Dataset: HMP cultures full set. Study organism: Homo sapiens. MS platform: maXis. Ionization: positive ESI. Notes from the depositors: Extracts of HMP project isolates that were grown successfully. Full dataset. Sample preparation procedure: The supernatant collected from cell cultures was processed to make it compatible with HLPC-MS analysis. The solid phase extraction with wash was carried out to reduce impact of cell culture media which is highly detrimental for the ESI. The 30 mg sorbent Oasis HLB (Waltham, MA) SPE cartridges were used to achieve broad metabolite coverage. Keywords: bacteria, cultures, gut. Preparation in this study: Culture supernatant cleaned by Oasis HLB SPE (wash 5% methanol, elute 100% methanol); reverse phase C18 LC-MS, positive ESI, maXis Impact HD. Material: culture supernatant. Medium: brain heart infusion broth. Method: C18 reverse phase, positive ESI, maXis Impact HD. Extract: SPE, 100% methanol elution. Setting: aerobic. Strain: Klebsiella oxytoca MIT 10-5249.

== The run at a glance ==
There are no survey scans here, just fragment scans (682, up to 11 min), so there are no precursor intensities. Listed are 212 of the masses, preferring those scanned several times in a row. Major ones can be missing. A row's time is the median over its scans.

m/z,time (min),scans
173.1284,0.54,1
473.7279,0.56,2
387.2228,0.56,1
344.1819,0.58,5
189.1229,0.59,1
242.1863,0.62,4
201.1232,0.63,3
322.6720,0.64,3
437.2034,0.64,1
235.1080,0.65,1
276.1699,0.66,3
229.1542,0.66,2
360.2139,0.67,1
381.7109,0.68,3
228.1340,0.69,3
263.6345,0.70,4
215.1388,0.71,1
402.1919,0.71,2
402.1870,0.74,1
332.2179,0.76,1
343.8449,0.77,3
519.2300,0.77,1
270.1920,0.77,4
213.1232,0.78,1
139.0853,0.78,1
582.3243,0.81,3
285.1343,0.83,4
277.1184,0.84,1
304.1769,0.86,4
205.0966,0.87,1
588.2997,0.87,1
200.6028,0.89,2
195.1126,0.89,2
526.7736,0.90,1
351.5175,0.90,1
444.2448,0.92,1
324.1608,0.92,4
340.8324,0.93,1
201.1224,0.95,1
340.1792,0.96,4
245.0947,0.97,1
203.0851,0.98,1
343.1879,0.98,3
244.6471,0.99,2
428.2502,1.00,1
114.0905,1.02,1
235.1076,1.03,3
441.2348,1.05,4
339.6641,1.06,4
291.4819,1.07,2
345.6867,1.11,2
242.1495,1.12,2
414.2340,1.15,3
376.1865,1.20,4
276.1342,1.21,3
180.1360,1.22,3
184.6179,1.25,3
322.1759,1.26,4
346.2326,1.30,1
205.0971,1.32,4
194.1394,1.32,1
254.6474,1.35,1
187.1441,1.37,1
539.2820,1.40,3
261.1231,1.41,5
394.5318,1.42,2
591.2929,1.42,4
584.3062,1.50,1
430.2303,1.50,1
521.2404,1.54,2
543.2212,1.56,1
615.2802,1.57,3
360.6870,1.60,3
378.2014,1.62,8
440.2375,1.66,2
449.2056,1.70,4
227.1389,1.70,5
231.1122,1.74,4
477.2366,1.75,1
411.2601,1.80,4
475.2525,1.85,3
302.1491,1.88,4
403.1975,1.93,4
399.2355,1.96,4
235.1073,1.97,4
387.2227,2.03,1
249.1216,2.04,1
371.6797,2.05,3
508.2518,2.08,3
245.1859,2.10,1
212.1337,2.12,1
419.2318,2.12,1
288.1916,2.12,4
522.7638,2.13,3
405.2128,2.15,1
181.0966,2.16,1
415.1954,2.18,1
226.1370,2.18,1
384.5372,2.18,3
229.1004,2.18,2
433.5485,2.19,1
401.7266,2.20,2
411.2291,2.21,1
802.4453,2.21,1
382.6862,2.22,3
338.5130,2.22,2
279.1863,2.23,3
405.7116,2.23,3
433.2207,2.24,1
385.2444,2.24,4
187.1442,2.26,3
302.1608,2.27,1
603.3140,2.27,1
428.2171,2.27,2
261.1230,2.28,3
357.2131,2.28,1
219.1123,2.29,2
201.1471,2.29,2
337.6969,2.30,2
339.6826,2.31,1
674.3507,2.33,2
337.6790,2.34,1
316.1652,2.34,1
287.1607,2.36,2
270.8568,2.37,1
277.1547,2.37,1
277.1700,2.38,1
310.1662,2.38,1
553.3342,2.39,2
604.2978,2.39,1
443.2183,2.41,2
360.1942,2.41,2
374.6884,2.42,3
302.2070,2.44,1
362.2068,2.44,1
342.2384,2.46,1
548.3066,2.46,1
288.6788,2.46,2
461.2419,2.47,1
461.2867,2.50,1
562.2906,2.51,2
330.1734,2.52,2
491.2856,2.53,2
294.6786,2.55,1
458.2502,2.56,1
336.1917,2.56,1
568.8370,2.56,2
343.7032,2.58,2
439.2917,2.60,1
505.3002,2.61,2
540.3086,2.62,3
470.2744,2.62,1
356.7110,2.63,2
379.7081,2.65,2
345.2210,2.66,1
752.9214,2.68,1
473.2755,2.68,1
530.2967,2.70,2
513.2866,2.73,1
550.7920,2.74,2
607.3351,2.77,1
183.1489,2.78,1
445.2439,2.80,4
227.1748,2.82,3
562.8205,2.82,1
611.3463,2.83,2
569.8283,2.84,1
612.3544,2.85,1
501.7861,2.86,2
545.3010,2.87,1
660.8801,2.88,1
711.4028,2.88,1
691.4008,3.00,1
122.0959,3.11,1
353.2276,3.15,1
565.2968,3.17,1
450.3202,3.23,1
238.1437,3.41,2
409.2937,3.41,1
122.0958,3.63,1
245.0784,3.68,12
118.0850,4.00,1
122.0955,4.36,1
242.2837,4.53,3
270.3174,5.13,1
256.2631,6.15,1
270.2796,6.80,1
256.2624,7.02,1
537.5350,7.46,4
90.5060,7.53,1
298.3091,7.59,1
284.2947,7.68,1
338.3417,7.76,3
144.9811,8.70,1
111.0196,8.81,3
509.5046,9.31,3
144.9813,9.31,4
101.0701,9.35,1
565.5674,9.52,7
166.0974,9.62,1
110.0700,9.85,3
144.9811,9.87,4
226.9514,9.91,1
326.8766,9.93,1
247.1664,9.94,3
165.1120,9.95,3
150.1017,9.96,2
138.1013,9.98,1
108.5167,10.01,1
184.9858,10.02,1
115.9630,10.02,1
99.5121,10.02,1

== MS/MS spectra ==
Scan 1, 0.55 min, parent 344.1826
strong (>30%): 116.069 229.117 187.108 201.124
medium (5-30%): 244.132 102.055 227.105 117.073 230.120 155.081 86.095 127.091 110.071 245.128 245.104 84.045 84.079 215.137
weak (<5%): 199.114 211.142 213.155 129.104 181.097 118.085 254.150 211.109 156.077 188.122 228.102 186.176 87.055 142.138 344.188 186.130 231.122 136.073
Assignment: Tentatively Val-Glu-Pro, CC(C)C(N)C(=O)NC(CCC(=O)O)C(=O)N1CCCC1C(=O)O or a related isomer (C15H25N3O6, [M+H]+). Likely class: Carboxylic acids and derivatives.
Assigned peaks:
  245.128 C14H17N2O2+
  229.117 C10H17N2O4+
  227.105 C13H13N3O+•
  201.124 C9H17N2O3+
  187.108 C8H15N2O3+
  155.081 C7H11N2O2+
  116.069 C5H10NO2+
  110.071 C5H8N3+
  102.055 C4H8NO2+
  86.095 C5H12N+
  84.079 C5H10N+
  84.045 C4H6NO+

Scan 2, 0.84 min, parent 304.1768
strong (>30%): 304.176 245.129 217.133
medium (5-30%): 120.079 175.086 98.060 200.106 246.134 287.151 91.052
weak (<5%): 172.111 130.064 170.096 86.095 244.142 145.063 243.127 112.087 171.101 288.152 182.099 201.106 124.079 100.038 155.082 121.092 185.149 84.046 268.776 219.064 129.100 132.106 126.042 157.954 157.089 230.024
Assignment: [M+H]+ of C15H21N5O2; probably N=C(N)NCCCC1NC(=O)C(Cc2ccccc2)NC1=O or a near isomer. Likely class: Carboxylic acids and derivatives.
Assigned peaks:
  304.176 precursor
  287.151 C15H19N4O2+ loss of NH3
  245.129 C14H17N2O2+ loss of CH5N3
  244.142 C14H18N3O+ loss of CH4N2O
  217.133 C13H17N2O+ loss of C2H5N3O
  200.106 C13H14NO+
  175.086 C10H11N2O+
  172.111 C12H14N+
  170.096 C12H12N+
  130.064 C9H8N+
  98.060 C5H8NO+
  86.095 C5H12N+

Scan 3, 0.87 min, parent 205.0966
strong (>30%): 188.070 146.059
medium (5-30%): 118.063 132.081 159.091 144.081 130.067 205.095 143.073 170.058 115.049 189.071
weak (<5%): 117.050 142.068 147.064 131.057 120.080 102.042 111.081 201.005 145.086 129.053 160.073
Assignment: [M+H]+ of Tryptophan (C11H12N2O2); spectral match. NC(Cc1c[nH]c2ccccc12)C(=O)O Ambiguous: O=C(O)CNCc1c[nH]c2ccccc12 fits too.
Assigned peaks:
  205.095 precursor
  188.070 C11H10NO2+ loss of NH3
  170.058 C11H8NO+ loss of H2O + NH3
  159.091 C10H11N2+ loss of CH2O2
  146.059 C9H8NO+ loss of C2H5NO
  144.081 C10H10N+ loss of CH3NO2
  143.073 C10H9N+•
  132.081 C9H10N+ loss of C2H3NO2
  115.049 C4H7N2O2+ loss of C7H6

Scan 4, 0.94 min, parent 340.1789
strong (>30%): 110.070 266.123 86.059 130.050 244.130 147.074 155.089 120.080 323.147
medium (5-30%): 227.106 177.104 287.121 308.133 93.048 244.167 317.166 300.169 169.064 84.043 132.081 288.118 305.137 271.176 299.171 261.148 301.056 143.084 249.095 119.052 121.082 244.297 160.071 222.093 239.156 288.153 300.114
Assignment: [M+H]+ of C18H21N5O2; probably Alogliptin, Cn1c(=O)cc(N2CCCC(N)C2)n(Cc2ccccc2C#N)c1=O or a near isomer. This scan alone may not settle the call.
Chance of each structure for C18H21N5O2 [M+H]+:
  Alogliptin, Cn1c(=O)cc(N2CCCC(N)C2)n(Cc2ccccc2C#N)c1=O (0.42)
  something else (0.58)
Assigned peaks:
  305.137 C18H17N4O+ loss of H2O + NH3
  300.169 C17H22N3O2+ loss of CN2
  299.171 C16H21N5O+•
  261.148 C14H19N3O2+•
  244.130 C13H16N4O+•
  227.106 C15H15O2+
  169.064 C12H9O+
  132.081 C9H10N+
  120.080 C8H10N+
  110.070 C5H8N3+
  86.059 C4H8NO+

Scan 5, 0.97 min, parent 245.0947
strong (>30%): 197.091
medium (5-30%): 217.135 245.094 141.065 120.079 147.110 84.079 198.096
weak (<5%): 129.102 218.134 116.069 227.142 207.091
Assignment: Tentatively CSCCC1NC(=O)C2CC(O)CN2C1=O or a related isomer (C10H16N2O3S, [M+H]+). Likely class: Carboxylic acids and derivatives.
Assigned peaks:
  245.094 precursor
  197.091 C9H13N2O3+ loss of CH4S
  141.065 C6H9N2O2+
  120.079 C8H10N+
  84.079 C5H10N+

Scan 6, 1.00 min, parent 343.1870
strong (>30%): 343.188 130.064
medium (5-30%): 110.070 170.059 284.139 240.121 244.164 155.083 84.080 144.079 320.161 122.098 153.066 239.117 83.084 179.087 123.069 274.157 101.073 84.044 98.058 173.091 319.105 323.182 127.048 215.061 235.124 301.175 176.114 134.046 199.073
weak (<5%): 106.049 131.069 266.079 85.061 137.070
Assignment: Tentatively NC(N)=NCCCC1NC(=O)C(Cc2c[nH]c3ccccc23)NC1=O or a related isomer (C17H22N6O2, [M+H]+). Likely class: Indoles and derivatives. This scan alone may not settle the call.
Assigned peaks:
  343.188 precursor
  301.175 C15H21N6O+ loss of C2H2O
  284.139 C16H18N3O2+ loss of CH5N3
  239.117 C15H15N2O+
  199.073 C9H7N6+
  176.114 C5H14N5O2+
  170.059 C11H8NO+
  153.066 C7H9N2O2+
  137.070 C7H9N2O+
  134.046 C5H4N5+
  130.064 C9H8N+
  110.070 C5H8N3+
  84.080 C5H10N+
  84.044 C4H6NO+

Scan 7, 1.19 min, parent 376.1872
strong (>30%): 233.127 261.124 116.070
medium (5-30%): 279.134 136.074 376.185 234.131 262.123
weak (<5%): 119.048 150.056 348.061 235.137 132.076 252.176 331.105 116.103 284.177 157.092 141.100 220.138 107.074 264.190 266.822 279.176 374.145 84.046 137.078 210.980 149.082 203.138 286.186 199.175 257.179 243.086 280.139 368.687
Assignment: [M+H]+ of C19H25N3O5; probably Pro-Tyr-Pro, O=C(NC(Cc1ccc(O)cc1)C(=O)N1CCCC1C(=O)O)C1CCCN1 or a near isomer.
Assigned peaks:
  376.185 precursor
  279.134 C14H19N2O4+ loss of C5H7NO
  262.123 C18H16NO+
  261.124 C14H17N2O3+
  233.127 C13H17N2O2+
  136.074 C8H10NO+
  119.048 C8H7O+
  116.070 C5H10NO2+

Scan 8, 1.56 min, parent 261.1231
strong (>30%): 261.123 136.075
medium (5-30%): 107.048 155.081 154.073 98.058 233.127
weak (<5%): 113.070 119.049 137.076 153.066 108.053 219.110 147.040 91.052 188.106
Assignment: C14H16N2O3, seen as [M+H]+. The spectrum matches cyclo(tyrosyl-prolyl), O=C1C(Cc2ccc(O)cc2)N=C(O)C2CCCN12 (MSI level 2). No standard was run, so an isomer is possible. Belongs to Carboxylic acids and derivatives.
Assigned peaks:
  261.123 precursor
  233.127 C13H17N2O2+ loss of CO
  188.106 C12H14NO+ loss of C2H3NO2
  155.081 C7H11N2O2+ from *C1N=C(O)C2CCCN2C1=O
  154.073 C7H10N2O2+•
  153.066 C7H9N2O2+ from *C1N=C(O)C2CCCN2C1=O
  136.075 C8H10NO+ tyrosine immonium
  119.049 C8H7O+
  113.070 C5H9N2O+
  107.048 C7H7O+ hydroxybenzyl

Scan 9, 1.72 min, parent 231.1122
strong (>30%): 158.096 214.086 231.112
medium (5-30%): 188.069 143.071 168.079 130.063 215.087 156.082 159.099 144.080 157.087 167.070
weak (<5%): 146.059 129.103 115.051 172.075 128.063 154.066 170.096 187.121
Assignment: Formula C13H14N2O2, ion [M+H]+. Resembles Tetrahydroharman-3-carboxylic acid (CC1NC(C(=O)O)Cc2c1[nH]c1ccccc21) but not peak for peak; possibly an isomer.
Assigned peaks:
  231.112 precursor
  214.086 C13H12NO2+ loss of NH3
  188.069 C11H10NO2+ loss of C2H5N
  170.096 C12H12N+ loss of CH3NO2
  158.096 C11H12N+ loss of C2H3NO2
  146.059 C9H8NO+ loss of C4H7NO
  144.080 C10H10N+ loss of C3H5NO2
  143.071 C10H9N+•

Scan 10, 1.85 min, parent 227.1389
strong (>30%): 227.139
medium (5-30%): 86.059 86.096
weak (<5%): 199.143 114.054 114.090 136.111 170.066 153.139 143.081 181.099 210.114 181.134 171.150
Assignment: Level 2: cyclo(L-Leu-L-4-Hyp) | C11H18N2O3 | [M+H]+ | C(C)(C)CC1NC(=O)C2CC(O)CN2C1=O Isomers are not excluded. (Carboxylic acids and derivatives).
Assigned peaks:
  227.139 precursor
  199.143 C10H19N2O2+ loss of CO
  181.134 C10H17N2O+ loss of CH2O2
  153.139 C9H17N2+ loss of C2H2O3
  143.081 C6H11N2O2+ loss of C5H8O
  136.111 C9H14N+ loss of C2H5NO3
  114.090 C6H12NO+
  114.054 C5H8NO2+
  86.096 C5H12N+
  86.059 C4H8NO+

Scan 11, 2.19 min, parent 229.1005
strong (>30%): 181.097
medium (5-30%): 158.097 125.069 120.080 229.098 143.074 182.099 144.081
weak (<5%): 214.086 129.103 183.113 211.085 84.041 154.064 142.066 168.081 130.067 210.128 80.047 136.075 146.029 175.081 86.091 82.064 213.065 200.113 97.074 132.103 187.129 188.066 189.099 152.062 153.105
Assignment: Tentatively cyclo(methionylpropyl), CSCCC1NC(=O)C2CCCN2C1=O or a related isomer (C10H16N2O2S, [M+H]+). Likely class: Carboxylic acids and derivatives.
Assigned peaks:
  229.098 precursor
  181.097 C9H13N2O2+ loss of CH4S
  144.081 C10H10N+
  129.103 C6H13N2O+ loss of C4H4OS
  120.080 C8H10N+

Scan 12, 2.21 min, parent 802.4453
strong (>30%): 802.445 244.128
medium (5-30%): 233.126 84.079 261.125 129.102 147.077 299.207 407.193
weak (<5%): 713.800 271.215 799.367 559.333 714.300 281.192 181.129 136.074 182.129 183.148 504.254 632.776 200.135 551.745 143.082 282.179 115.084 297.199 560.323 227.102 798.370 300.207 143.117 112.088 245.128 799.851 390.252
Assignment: Tentatively CC(NC(=O)C(N)CCCCN)C(=O)NC(C(=O)N1CCCC1C(=O)NC(Cc1ccc(O)cc1)C(=O)N1CCCC1C(=O)NC(CCC(N)=O)C(=O)O)C(C)C or a related isomer (C38H59N9O10, [M+H]+).
Assigned peaks:
  802.445 precursor
  299.207 C14H27N4O3+
  281.192 C9H25N6O4+
  271.215 C18H27N2+
  233.126 C9H13N8+
  183.148 C10H19N2O+
  182.129 C9H16N3O+
  181.129 C5H17N4O3+
  147.077 C5H11N2O3+
  143.117 C7H15N2O+
  136.074 C8H10NO+
  129.102 C6H13N2O+

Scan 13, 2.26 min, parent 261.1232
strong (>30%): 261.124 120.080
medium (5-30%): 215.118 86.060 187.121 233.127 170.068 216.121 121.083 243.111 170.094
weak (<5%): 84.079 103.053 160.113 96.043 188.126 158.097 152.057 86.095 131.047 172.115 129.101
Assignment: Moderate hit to cyclo(-L-Phe-D-6-Hyp), O=C1C(Cc2ccccc2)NC(=O)C2(O)CCCN12; C14H16N2O3 as [M+H]+. The formula is firmer than the structure. The spectrum does not separate it from cyclo(Phe-4-Hyp) (O=C1NC(Cc2ccccc2)C(=O)N2CC(O)CC12).
Assigned peaks:
  261.124 precursor
  215.118 C13H15N2O+ loss of CH2O2
  187.121 C12H15N2+ loss of C2H2O3
  160.113 C11H14N+
  120.080 C8H10N+
  103.053 C8H7+
  96.043 C5H6NO+
  86.060 C4H8NO+

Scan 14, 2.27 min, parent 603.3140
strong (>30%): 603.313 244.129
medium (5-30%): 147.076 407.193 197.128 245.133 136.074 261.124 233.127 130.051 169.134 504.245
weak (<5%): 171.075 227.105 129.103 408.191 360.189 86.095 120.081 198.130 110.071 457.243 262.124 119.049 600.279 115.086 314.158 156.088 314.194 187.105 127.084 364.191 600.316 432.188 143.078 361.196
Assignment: [M+H]+ of C29H42N6O8; probably CC(C)C(N)C(=O)N1CCCC1C(=O)NC(Cc1ccc(O)cc1)C(=O)N1CCCC1C(=O)NC(CCC(N)=O)C(=O)O or a near isomer. Likely class: Polypeptides.
Assigned peaks:
  603.313 precursor
  504.245 C24H34N5O7+ loss of C5H9NO
  408.191 C23H26N3O4+
  261.124 C14H17N2O3+
  244.129 C10H18N3O4+
  233.127 C13H17N2O2+
  227.105 C15H15O2+
  197.128 C10H17N2O2+
  171.075 C7H11N2O3+
  147.076 C5H11N2O3+
  136.074 C8H10NO+
  130.051 C8H6N2+•
  129.103 C6H13N2O+
  120.081 C8H10N+
  110.071 C5H8N3+
  86.095 C5H12N+

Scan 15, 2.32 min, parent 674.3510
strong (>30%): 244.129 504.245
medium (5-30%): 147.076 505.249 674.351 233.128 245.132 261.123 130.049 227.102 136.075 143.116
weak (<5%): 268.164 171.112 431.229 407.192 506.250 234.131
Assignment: Tentatively CC(N)C(=O)NC(C(=O)N1CCCC1C(=O)NC(Cc1ccc(O)cc1)C(=O)N1CCCC1C(=O)NC(CCC(N)=O)C(=O)O)C(C)C or a related isomer (C32H47N7O9, [M+H]+).
Assigned peaks:
  674.351 precursor
  268.164 C13H22N3O3+
  261.123 C14H17N2O3+
  233.128 C13H17N2O2+
  171.112 C8H15N2O2+
  147.076 C5H11N2O3+
  136.075 C8H10NO+
  130.049 C5H8NO3+

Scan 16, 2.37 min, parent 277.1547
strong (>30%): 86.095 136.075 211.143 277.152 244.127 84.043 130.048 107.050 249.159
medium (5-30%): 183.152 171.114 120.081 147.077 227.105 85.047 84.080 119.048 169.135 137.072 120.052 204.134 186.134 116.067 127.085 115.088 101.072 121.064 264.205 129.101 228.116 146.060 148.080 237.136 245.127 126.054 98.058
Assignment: Tentatively Cyclo(Tyr-Leu), CC(C)CC1NC(=O)C(Cc2ccc(O)cc2)NC1=O or a related isomer (C15H20N2O3, [M+H]+).
Chance of each structure for C15H20N2O3 [M+H]+:
  Cyclo(Tyr-Leu), CC(C)CC1NC(=O)C(Cc2ccc(O)cc2)NC1=O (0.42)
  CCC(C)C1NC(=O)C(Cc2ccc(O)cc2)NC1=O (0.11)
  something else (0.47)
Assigned peaks:
  277.152 precursor
  249.159 C14H21N2O2+ loss of CO
  211.143 C11H19N2O2+ loss of C4H2O
  147.077 C5H11N2O3+
  146.060 C9H8NO+
  136.075 C8H10NO+
  129.101 C6H13N2O+
  126.054 C6H8NO2+
  121.064 C8H9O+
  120.081 C8H10N+
  119.048 C8H7O+
  107.050 C7H7O+
  86.095 C5H12N+
  84.080 C5H10N+

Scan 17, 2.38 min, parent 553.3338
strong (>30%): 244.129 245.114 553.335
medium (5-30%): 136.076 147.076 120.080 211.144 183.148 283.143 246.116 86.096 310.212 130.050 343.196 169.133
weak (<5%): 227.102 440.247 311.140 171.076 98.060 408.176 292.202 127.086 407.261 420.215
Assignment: Tentatively CC(C)CC(N)C(=O)N1CCCC1C(=O)NC(C(=O)N1CCCC1C(=O)NC(CCC(N)=O)C(=O)O)C(C)C or a related isomer (C26H44N6O7, [M+H]+).
Assigned peaks:
  553.335 precursor
  343.196 C15H27N4O5+
  310.212 C16H28N3O3+
  283.143 C17H19N2O2+
  244.129 C10H18N3O4+
  211.144 C11H19N2O2+
  183.148 C10H19N2O+
  169.133 C9H17N2O+
  147.076 C5H11N2O3+
  136.076 C8H10NO+
  130.050 C5H8NO3+
  120.080 C8H10N+
  86.096 C5H12N+

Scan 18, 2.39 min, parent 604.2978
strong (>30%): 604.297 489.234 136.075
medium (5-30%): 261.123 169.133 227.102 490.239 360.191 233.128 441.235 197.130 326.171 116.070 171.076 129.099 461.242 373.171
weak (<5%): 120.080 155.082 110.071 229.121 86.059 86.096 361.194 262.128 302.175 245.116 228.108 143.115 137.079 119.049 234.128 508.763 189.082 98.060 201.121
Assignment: [M+H]+ of C29H41N5O9; probably beta-casochemotide-1, CC(C)C(NC(=O)C1CCCN1C(=O)C(N)Cc1ccc(O)cc1)C(=O)NC(CCC(=O)O)C(=O)N1CCCC1C(=O)O or a near isomer. Likely class: Polypeptides.
Assigned peaks:
  604.297 precursor
  489.234 C24H33N4O7+
  461.242 C28H33N2O4+
  373.171 C15H25N4O7+
  360.191 C19H26N3O4+
  326.171 C15H24N3O5+
  302.175 C18H24NO3+
  261.123 C14H17N2O3+
  245.116 C15H17O3+
  234.128 C17H16N+
  233.128 C13H17N2O2+
  229.121 C15H17O2+
  227.102 C10H15N2O4+
  197.130 C15H17+
  171.076 C7H11N2O3+
  169.133 C9H17N2O+
  136.075 C8H10NO+
  120.080 C8H10N+
  119.049 C8H7O+
  116.070 C5H10NO2+
  110.071 C5H8N3+
  98.060 C5H8NO+
  86.096 C5H12N+
  86.059 C4H8NO+

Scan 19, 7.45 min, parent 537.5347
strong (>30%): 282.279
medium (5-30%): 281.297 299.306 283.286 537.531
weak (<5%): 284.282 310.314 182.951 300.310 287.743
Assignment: Tentatively N-[2-(hexadecanoylamino)ethyl]hexadecanamide, CCCCCCCCCCCCCCCC(=O)NCCNC(=O)CCCCCCCCCCCCCCC or a related isomer (C34H68N2O2, [M+H]+). Likely class: Fatty Acyls.
Assigned peaks:
  537.531 precursor
  299.306 C18H39N2O+
  282.279 C18H36NO+

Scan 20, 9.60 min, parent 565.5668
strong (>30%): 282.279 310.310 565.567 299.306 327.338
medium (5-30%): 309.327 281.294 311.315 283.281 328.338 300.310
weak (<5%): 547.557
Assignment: [M+H]+ of C36H72N2O2; probably N-[2-(hexadecanoylamino)ethyl]octadecanamide, CCCCCCCCCCCCCCCCCC(=O)NCCNC(=O)CCCCCCCCCCCCCCC or a near isomer. Likely class: Fatty Acyls.
Assigned peaks:
  565.567 precursor
  327.338 C20H43N2O+
  310.310 C20H40NO+
  309.327 C20H41N2+
  299.306 C18H39N2O+
  282.279 C18H36NO+
  281.294 C18H37N2+

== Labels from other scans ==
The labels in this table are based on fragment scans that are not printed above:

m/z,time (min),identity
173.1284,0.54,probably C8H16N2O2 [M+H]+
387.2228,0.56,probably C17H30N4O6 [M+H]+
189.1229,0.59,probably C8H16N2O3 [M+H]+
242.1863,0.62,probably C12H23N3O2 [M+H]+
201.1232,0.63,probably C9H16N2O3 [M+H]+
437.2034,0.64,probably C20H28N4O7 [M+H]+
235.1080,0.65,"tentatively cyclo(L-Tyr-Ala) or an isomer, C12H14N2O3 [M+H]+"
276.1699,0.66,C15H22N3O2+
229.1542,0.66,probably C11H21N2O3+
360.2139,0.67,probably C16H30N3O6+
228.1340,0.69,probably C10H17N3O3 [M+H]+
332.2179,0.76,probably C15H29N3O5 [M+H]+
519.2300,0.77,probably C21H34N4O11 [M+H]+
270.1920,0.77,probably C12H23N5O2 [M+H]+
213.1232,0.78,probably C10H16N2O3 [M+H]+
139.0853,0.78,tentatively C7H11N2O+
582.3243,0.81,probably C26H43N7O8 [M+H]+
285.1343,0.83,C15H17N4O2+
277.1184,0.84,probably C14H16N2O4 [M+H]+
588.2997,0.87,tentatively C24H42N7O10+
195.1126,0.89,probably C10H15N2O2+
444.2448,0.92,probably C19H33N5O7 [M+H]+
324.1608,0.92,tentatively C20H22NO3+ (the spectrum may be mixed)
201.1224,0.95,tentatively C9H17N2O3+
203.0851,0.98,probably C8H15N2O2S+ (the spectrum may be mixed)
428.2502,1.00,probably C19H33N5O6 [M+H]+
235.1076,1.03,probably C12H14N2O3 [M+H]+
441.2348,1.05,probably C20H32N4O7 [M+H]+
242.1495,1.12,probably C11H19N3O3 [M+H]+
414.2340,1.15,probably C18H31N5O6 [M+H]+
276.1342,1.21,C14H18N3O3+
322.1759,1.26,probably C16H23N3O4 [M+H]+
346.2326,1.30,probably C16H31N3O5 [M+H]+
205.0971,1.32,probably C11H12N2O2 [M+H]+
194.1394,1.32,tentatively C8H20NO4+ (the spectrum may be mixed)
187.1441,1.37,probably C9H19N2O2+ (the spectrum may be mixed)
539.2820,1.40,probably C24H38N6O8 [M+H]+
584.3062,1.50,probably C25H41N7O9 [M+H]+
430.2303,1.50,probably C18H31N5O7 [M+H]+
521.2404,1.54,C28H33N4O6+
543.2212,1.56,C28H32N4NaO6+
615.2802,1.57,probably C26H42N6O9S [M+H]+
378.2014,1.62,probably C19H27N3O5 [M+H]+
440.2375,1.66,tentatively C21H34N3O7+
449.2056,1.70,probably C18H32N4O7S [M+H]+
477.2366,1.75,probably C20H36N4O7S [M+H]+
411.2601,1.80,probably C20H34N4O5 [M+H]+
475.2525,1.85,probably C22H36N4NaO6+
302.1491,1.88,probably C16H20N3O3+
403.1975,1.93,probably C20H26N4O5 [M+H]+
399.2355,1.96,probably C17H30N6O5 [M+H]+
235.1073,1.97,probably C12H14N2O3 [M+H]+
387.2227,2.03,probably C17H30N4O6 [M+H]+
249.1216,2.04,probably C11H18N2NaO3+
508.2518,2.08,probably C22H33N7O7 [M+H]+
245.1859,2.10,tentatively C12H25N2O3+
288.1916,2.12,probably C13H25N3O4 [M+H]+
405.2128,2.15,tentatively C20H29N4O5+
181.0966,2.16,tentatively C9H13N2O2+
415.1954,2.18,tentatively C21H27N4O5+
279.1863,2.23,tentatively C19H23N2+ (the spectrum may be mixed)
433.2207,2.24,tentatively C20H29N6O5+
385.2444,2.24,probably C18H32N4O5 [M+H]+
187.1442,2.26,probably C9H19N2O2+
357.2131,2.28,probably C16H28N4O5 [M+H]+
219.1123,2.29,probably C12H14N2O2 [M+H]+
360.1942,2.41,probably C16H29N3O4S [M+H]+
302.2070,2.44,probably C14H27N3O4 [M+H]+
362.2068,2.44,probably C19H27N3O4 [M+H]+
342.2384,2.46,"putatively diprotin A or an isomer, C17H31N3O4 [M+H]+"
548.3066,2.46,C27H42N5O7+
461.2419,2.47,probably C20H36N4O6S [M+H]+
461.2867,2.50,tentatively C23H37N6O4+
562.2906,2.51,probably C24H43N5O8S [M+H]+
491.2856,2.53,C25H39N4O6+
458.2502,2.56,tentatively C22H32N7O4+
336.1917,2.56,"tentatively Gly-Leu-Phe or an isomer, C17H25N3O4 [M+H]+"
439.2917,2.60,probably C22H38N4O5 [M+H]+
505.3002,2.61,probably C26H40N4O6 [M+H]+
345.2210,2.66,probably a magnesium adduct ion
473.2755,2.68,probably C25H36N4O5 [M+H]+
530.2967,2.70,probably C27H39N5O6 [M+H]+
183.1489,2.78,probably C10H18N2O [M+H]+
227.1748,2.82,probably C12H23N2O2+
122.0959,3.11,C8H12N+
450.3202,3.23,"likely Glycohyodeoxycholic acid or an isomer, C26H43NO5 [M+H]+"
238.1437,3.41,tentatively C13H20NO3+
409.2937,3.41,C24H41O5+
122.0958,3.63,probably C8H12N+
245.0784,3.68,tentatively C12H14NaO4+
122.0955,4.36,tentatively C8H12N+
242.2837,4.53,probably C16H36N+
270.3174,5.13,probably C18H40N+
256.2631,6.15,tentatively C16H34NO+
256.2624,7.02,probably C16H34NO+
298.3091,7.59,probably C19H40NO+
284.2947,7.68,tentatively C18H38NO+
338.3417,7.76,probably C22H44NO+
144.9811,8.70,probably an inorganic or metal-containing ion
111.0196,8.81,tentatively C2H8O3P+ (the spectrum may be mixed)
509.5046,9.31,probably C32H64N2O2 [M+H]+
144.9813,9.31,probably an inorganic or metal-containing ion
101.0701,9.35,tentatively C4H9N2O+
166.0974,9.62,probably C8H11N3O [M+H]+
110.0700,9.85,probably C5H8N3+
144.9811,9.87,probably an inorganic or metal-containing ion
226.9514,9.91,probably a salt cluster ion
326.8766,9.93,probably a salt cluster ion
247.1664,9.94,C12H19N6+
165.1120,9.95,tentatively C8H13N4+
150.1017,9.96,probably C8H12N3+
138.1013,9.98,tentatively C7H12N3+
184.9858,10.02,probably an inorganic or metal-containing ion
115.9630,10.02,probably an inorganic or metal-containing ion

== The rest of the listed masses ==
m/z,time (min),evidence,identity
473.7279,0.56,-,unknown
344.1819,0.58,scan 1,"tentatively Val-Glu-Pro or an isomer, C15H25N3O6 [M+H]+"
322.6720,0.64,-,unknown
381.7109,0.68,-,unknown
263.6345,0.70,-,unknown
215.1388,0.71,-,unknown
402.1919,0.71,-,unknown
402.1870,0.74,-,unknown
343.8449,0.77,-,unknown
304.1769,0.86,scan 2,"likely N=C(N)NCCCC1NC(=O)C(Cc2ccccc2)NC1=O or an isomer, C15H21N5O2 [M+H]+"
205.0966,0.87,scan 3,"putatively Tryptophan or an isomer, C11H12N2O2 [M+H]+"
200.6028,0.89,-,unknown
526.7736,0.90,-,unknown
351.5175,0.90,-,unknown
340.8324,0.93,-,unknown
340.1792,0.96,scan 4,"likely Alogliptin or an isomer, C18H21N5O2 [M+H]+"
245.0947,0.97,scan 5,"tentatively CSCCC1NC(=O)C2CC(O)CN2C1=O or an isomer, C10H16N2O3S [M+H]+"
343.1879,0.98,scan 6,"tentatively NC(N)=NCCCC1NC(=O)C(Cc2c[nH]c3ccccc23)NC1=O or an isomer, C17H22N6O2 [M+H]+"
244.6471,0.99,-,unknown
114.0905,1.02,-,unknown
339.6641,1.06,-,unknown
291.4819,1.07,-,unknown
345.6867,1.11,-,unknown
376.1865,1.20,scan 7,"likely Pro-Tyr-Pro or an isomer, C19H25N3O5 [M+H]+"
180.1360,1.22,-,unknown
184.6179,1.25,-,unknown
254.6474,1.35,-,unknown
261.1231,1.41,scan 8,"putatively cyclo(tyrosyl-prolyl), C14H16N2O3 [M+H]+"
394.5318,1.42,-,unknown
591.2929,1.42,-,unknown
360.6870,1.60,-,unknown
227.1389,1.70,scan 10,"putatively cyclo(L-Leu-L-4-Hyp) or an isomer, C11H18N2O3 [M+H]+"
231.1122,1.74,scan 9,"tentatively Tetrahydroharman-3-carboxylic acid or an isomer, C13H14N2O2 [M+H]+"
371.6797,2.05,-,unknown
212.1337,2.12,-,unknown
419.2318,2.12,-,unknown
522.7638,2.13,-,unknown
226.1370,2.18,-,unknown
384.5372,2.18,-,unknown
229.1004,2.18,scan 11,"tentatively cyclo(methionylpropyl) or an isomer, C10H16N2O2S [M+H]+"
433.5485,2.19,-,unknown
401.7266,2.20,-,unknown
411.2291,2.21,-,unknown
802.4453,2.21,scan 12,"tentatively CC(NC(=O)C(N)CCCCN)C(=O)NC(C(=O)N1CCCC1C(=O)NC(Cc1ccc(O)cc1)C(=O)N1CCCC1C(=O)NC(CCC(N)=O)C(=O)O)C(C)C or an isomer, C38H59N9O10 [M+H]+"
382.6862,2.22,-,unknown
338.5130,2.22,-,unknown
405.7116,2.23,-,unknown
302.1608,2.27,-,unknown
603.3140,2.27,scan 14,"likely CC(C)C(N)C(=O)N1CCCC1C(=O)NC(Cc1ccc(O)cc1)C(=O)N1CCCC1C(=O)NC(CCC(N)=O)C(=O)O or an isomer, C29H42N6O8 [M+H]+"
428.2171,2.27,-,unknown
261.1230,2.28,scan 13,"tentatively cyclo(-L-Phe-D-6-Hyp) or an isomer, C14H16N2O3 [M+H]+"
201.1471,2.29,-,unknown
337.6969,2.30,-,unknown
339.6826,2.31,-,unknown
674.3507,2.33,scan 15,"tentatively CC(N)C(=O)NC(C(=O)N1CCCC1C(=O)NC(Cc1ccc(O)cc1)C(=O)N1CCCC1C(=O)NC(CCC(N)=O)C(=O)O)C(C)C or an isomer, C32H47N7O9 [M+H]+"
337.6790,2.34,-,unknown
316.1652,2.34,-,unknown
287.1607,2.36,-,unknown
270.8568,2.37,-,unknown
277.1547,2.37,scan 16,"tentatively Cyclo(Tyr-Leu) or an isomer, C15H20N2O3 [M+H]+"
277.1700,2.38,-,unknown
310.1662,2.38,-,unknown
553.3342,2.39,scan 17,"tentatively CC(C)CC(N)C(=O)N1CCCC1C(=O)NC(C(=O)N1CCCC1C(=O)NC(CCC(N)=O)C(=O)O)C(C)C or an isomer, C26H44N6O7 [M+H]+"
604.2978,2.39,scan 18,"likely beta-casochemotide-1 or an isomer, C29H41N5O9 [M+H]+"
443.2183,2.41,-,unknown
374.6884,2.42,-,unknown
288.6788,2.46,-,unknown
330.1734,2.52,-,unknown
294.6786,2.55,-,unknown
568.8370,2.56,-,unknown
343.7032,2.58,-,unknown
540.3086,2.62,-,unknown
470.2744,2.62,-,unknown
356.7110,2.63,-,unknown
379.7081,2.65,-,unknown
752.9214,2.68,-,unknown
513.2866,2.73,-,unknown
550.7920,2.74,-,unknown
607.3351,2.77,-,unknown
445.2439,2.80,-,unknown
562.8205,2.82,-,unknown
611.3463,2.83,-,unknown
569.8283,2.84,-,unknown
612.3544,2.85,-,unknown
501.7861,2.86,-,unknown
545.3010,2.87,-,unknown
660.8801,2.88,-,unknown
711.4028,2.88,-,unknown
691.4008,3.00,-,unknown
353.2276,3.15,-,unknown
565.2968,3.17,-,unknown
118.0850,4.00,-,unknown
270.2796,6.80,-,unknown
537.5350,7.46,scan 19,"tentatively N-[2-(hexadecanoylamino)ethyl]hexadecanamide or an isomer, C34H68N2O2 [M+H]+, usually a lab contaminant"
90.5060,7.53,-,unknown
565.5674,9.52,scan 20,"likely N-[2-(hexadecanoylamino)ethyl]octadecanamide or an isomer, C36H72N2O2 [M+H]+, usually a lab contaminant"
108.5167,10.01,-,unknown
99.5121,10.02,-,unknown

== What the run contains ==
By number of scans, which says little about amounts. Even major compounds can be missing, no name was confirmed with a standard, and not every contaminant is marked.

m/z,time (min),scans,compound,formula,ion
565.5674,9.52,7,"likely N-[2-(hexadecanoylamino)ethyl]octadecanamide or an isomer, usually a lab contaminant",C36H72N2O2,[M+H]+
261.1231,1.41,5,putatively cyclo(tyrosyl-prolyl),C14H16N2O3,[M+H]+
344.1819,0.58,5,tentatively Val-Glu-Pro or an isomer,C15H25N3O6,[M+H]+
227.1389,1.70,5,putatively cyclo(L-Leu-L-4-Hyp) or an isomer,C11H18N2O3,[M+H]+
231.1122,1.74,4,tentatively Tetrahydroharman-3-carboxylic acid or an isomer,C13H14N2O2,[M+H]+
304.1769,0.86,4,likely N=C(N)NCCCC1NC(=O)C(Cc2ccccc2)NC1=O or an isomer,C15H21N5O2,[M+H]+
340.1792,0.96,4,likely Alogliptin or an isomer,C18H21N5O2,[M+H]+
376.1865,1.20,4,likely Pro-Tyr-Pro or an isomer,C19H25N3O5,[M+H]+
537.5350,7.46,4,"tentatively N-[2-(hexadecanoylamino)ethyl]hexadecanamide or an isomer, usually a lab contaminant",C34H68N2O2,[M+H]+
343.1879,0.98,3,tentatively NC(N)=NCCCC1NC(=O)C(Cc2c[nH]c3ccccc23)NC1=O or an isomer,C17H22N6O2,[M+H]+
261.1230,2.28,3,tentatively cyclo(-L-Phe-D-6-Hyp) or an isomer,C14H16N2O3,[M+H]+
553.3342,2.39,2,tentatively CC(C)CC(N)C(=O)N1CCCC1C(=O)NC(C(=O)N1CCCC1C(=O)NC(CCC(N)=O)C(=O)O)C(C)C or an isomer,C26H44N6O7,[M+H]+
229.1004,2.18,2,tentatively cyclo(methionylpropyl) or an isomer,C10H16N2O2S,[M+H]+
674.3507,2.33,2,tentatively CC(N)C(=O)NC(C(=O)N1CCCC1C(=O)NC(Cc1ccc(O)cc1)C(=O)N1CCCC1C(=O)NC(CCC(N)=O)C(=O)O)C(C)C or an isomer,C32H47N7O9,[M+H]+
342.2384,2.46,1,putatively diprotin A or an isomer,C17H31N3O4,[M+H]+
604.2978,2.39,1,likely beta-casochemotide-1 or an isomer,C29H41N5O9,[M+H]+
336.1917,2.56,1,tentatively Gly-Leu-Phe or an isomer,C17H25N3O4,[M+H]+
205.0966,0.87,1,putatively Tryptophan or an isomer,C11H12N2O2,[M+H]+
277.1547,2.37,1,tentatively Cyclo(Tyr-Leu) or an isomer,C15H20N2O3,[M+H]+
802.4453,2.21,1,tentatively CC(NC(=O)C(N)CCCCN)C(=O)NC(C(=O)N1CCCC1C(=O)NC(Cc1ccc(O)cc1)C(=O)N1CCCC1C(=O)NC(CCC(N)=O)C(=O)O)C(C)C or an isomer,C38H59N9O10,[M+H]+
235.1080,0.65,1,tentatively cyclo(L-Tyr-Ala) or an isomer,C12H14N2O3,[M+H]+
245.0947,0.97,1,tentatively CSCCC1NC(=O)C2CC(O)CN2C1=O or an isomer,C10H16N2O3S,[M+H]+
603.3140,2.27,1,likely CC(C)C(N)C(=O)N1CCCC1C(=O)NC(Cc1ccc(O)cc1)C(=O)N1CCCC1C(=O)NC(CCC(N)=O)C(=O)O or an isomer,C29H42N6O8,[M+H]+
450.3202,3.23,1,likely Glycohyodeoxycholic acid or an isomer,C26H43NO5,[M+H]+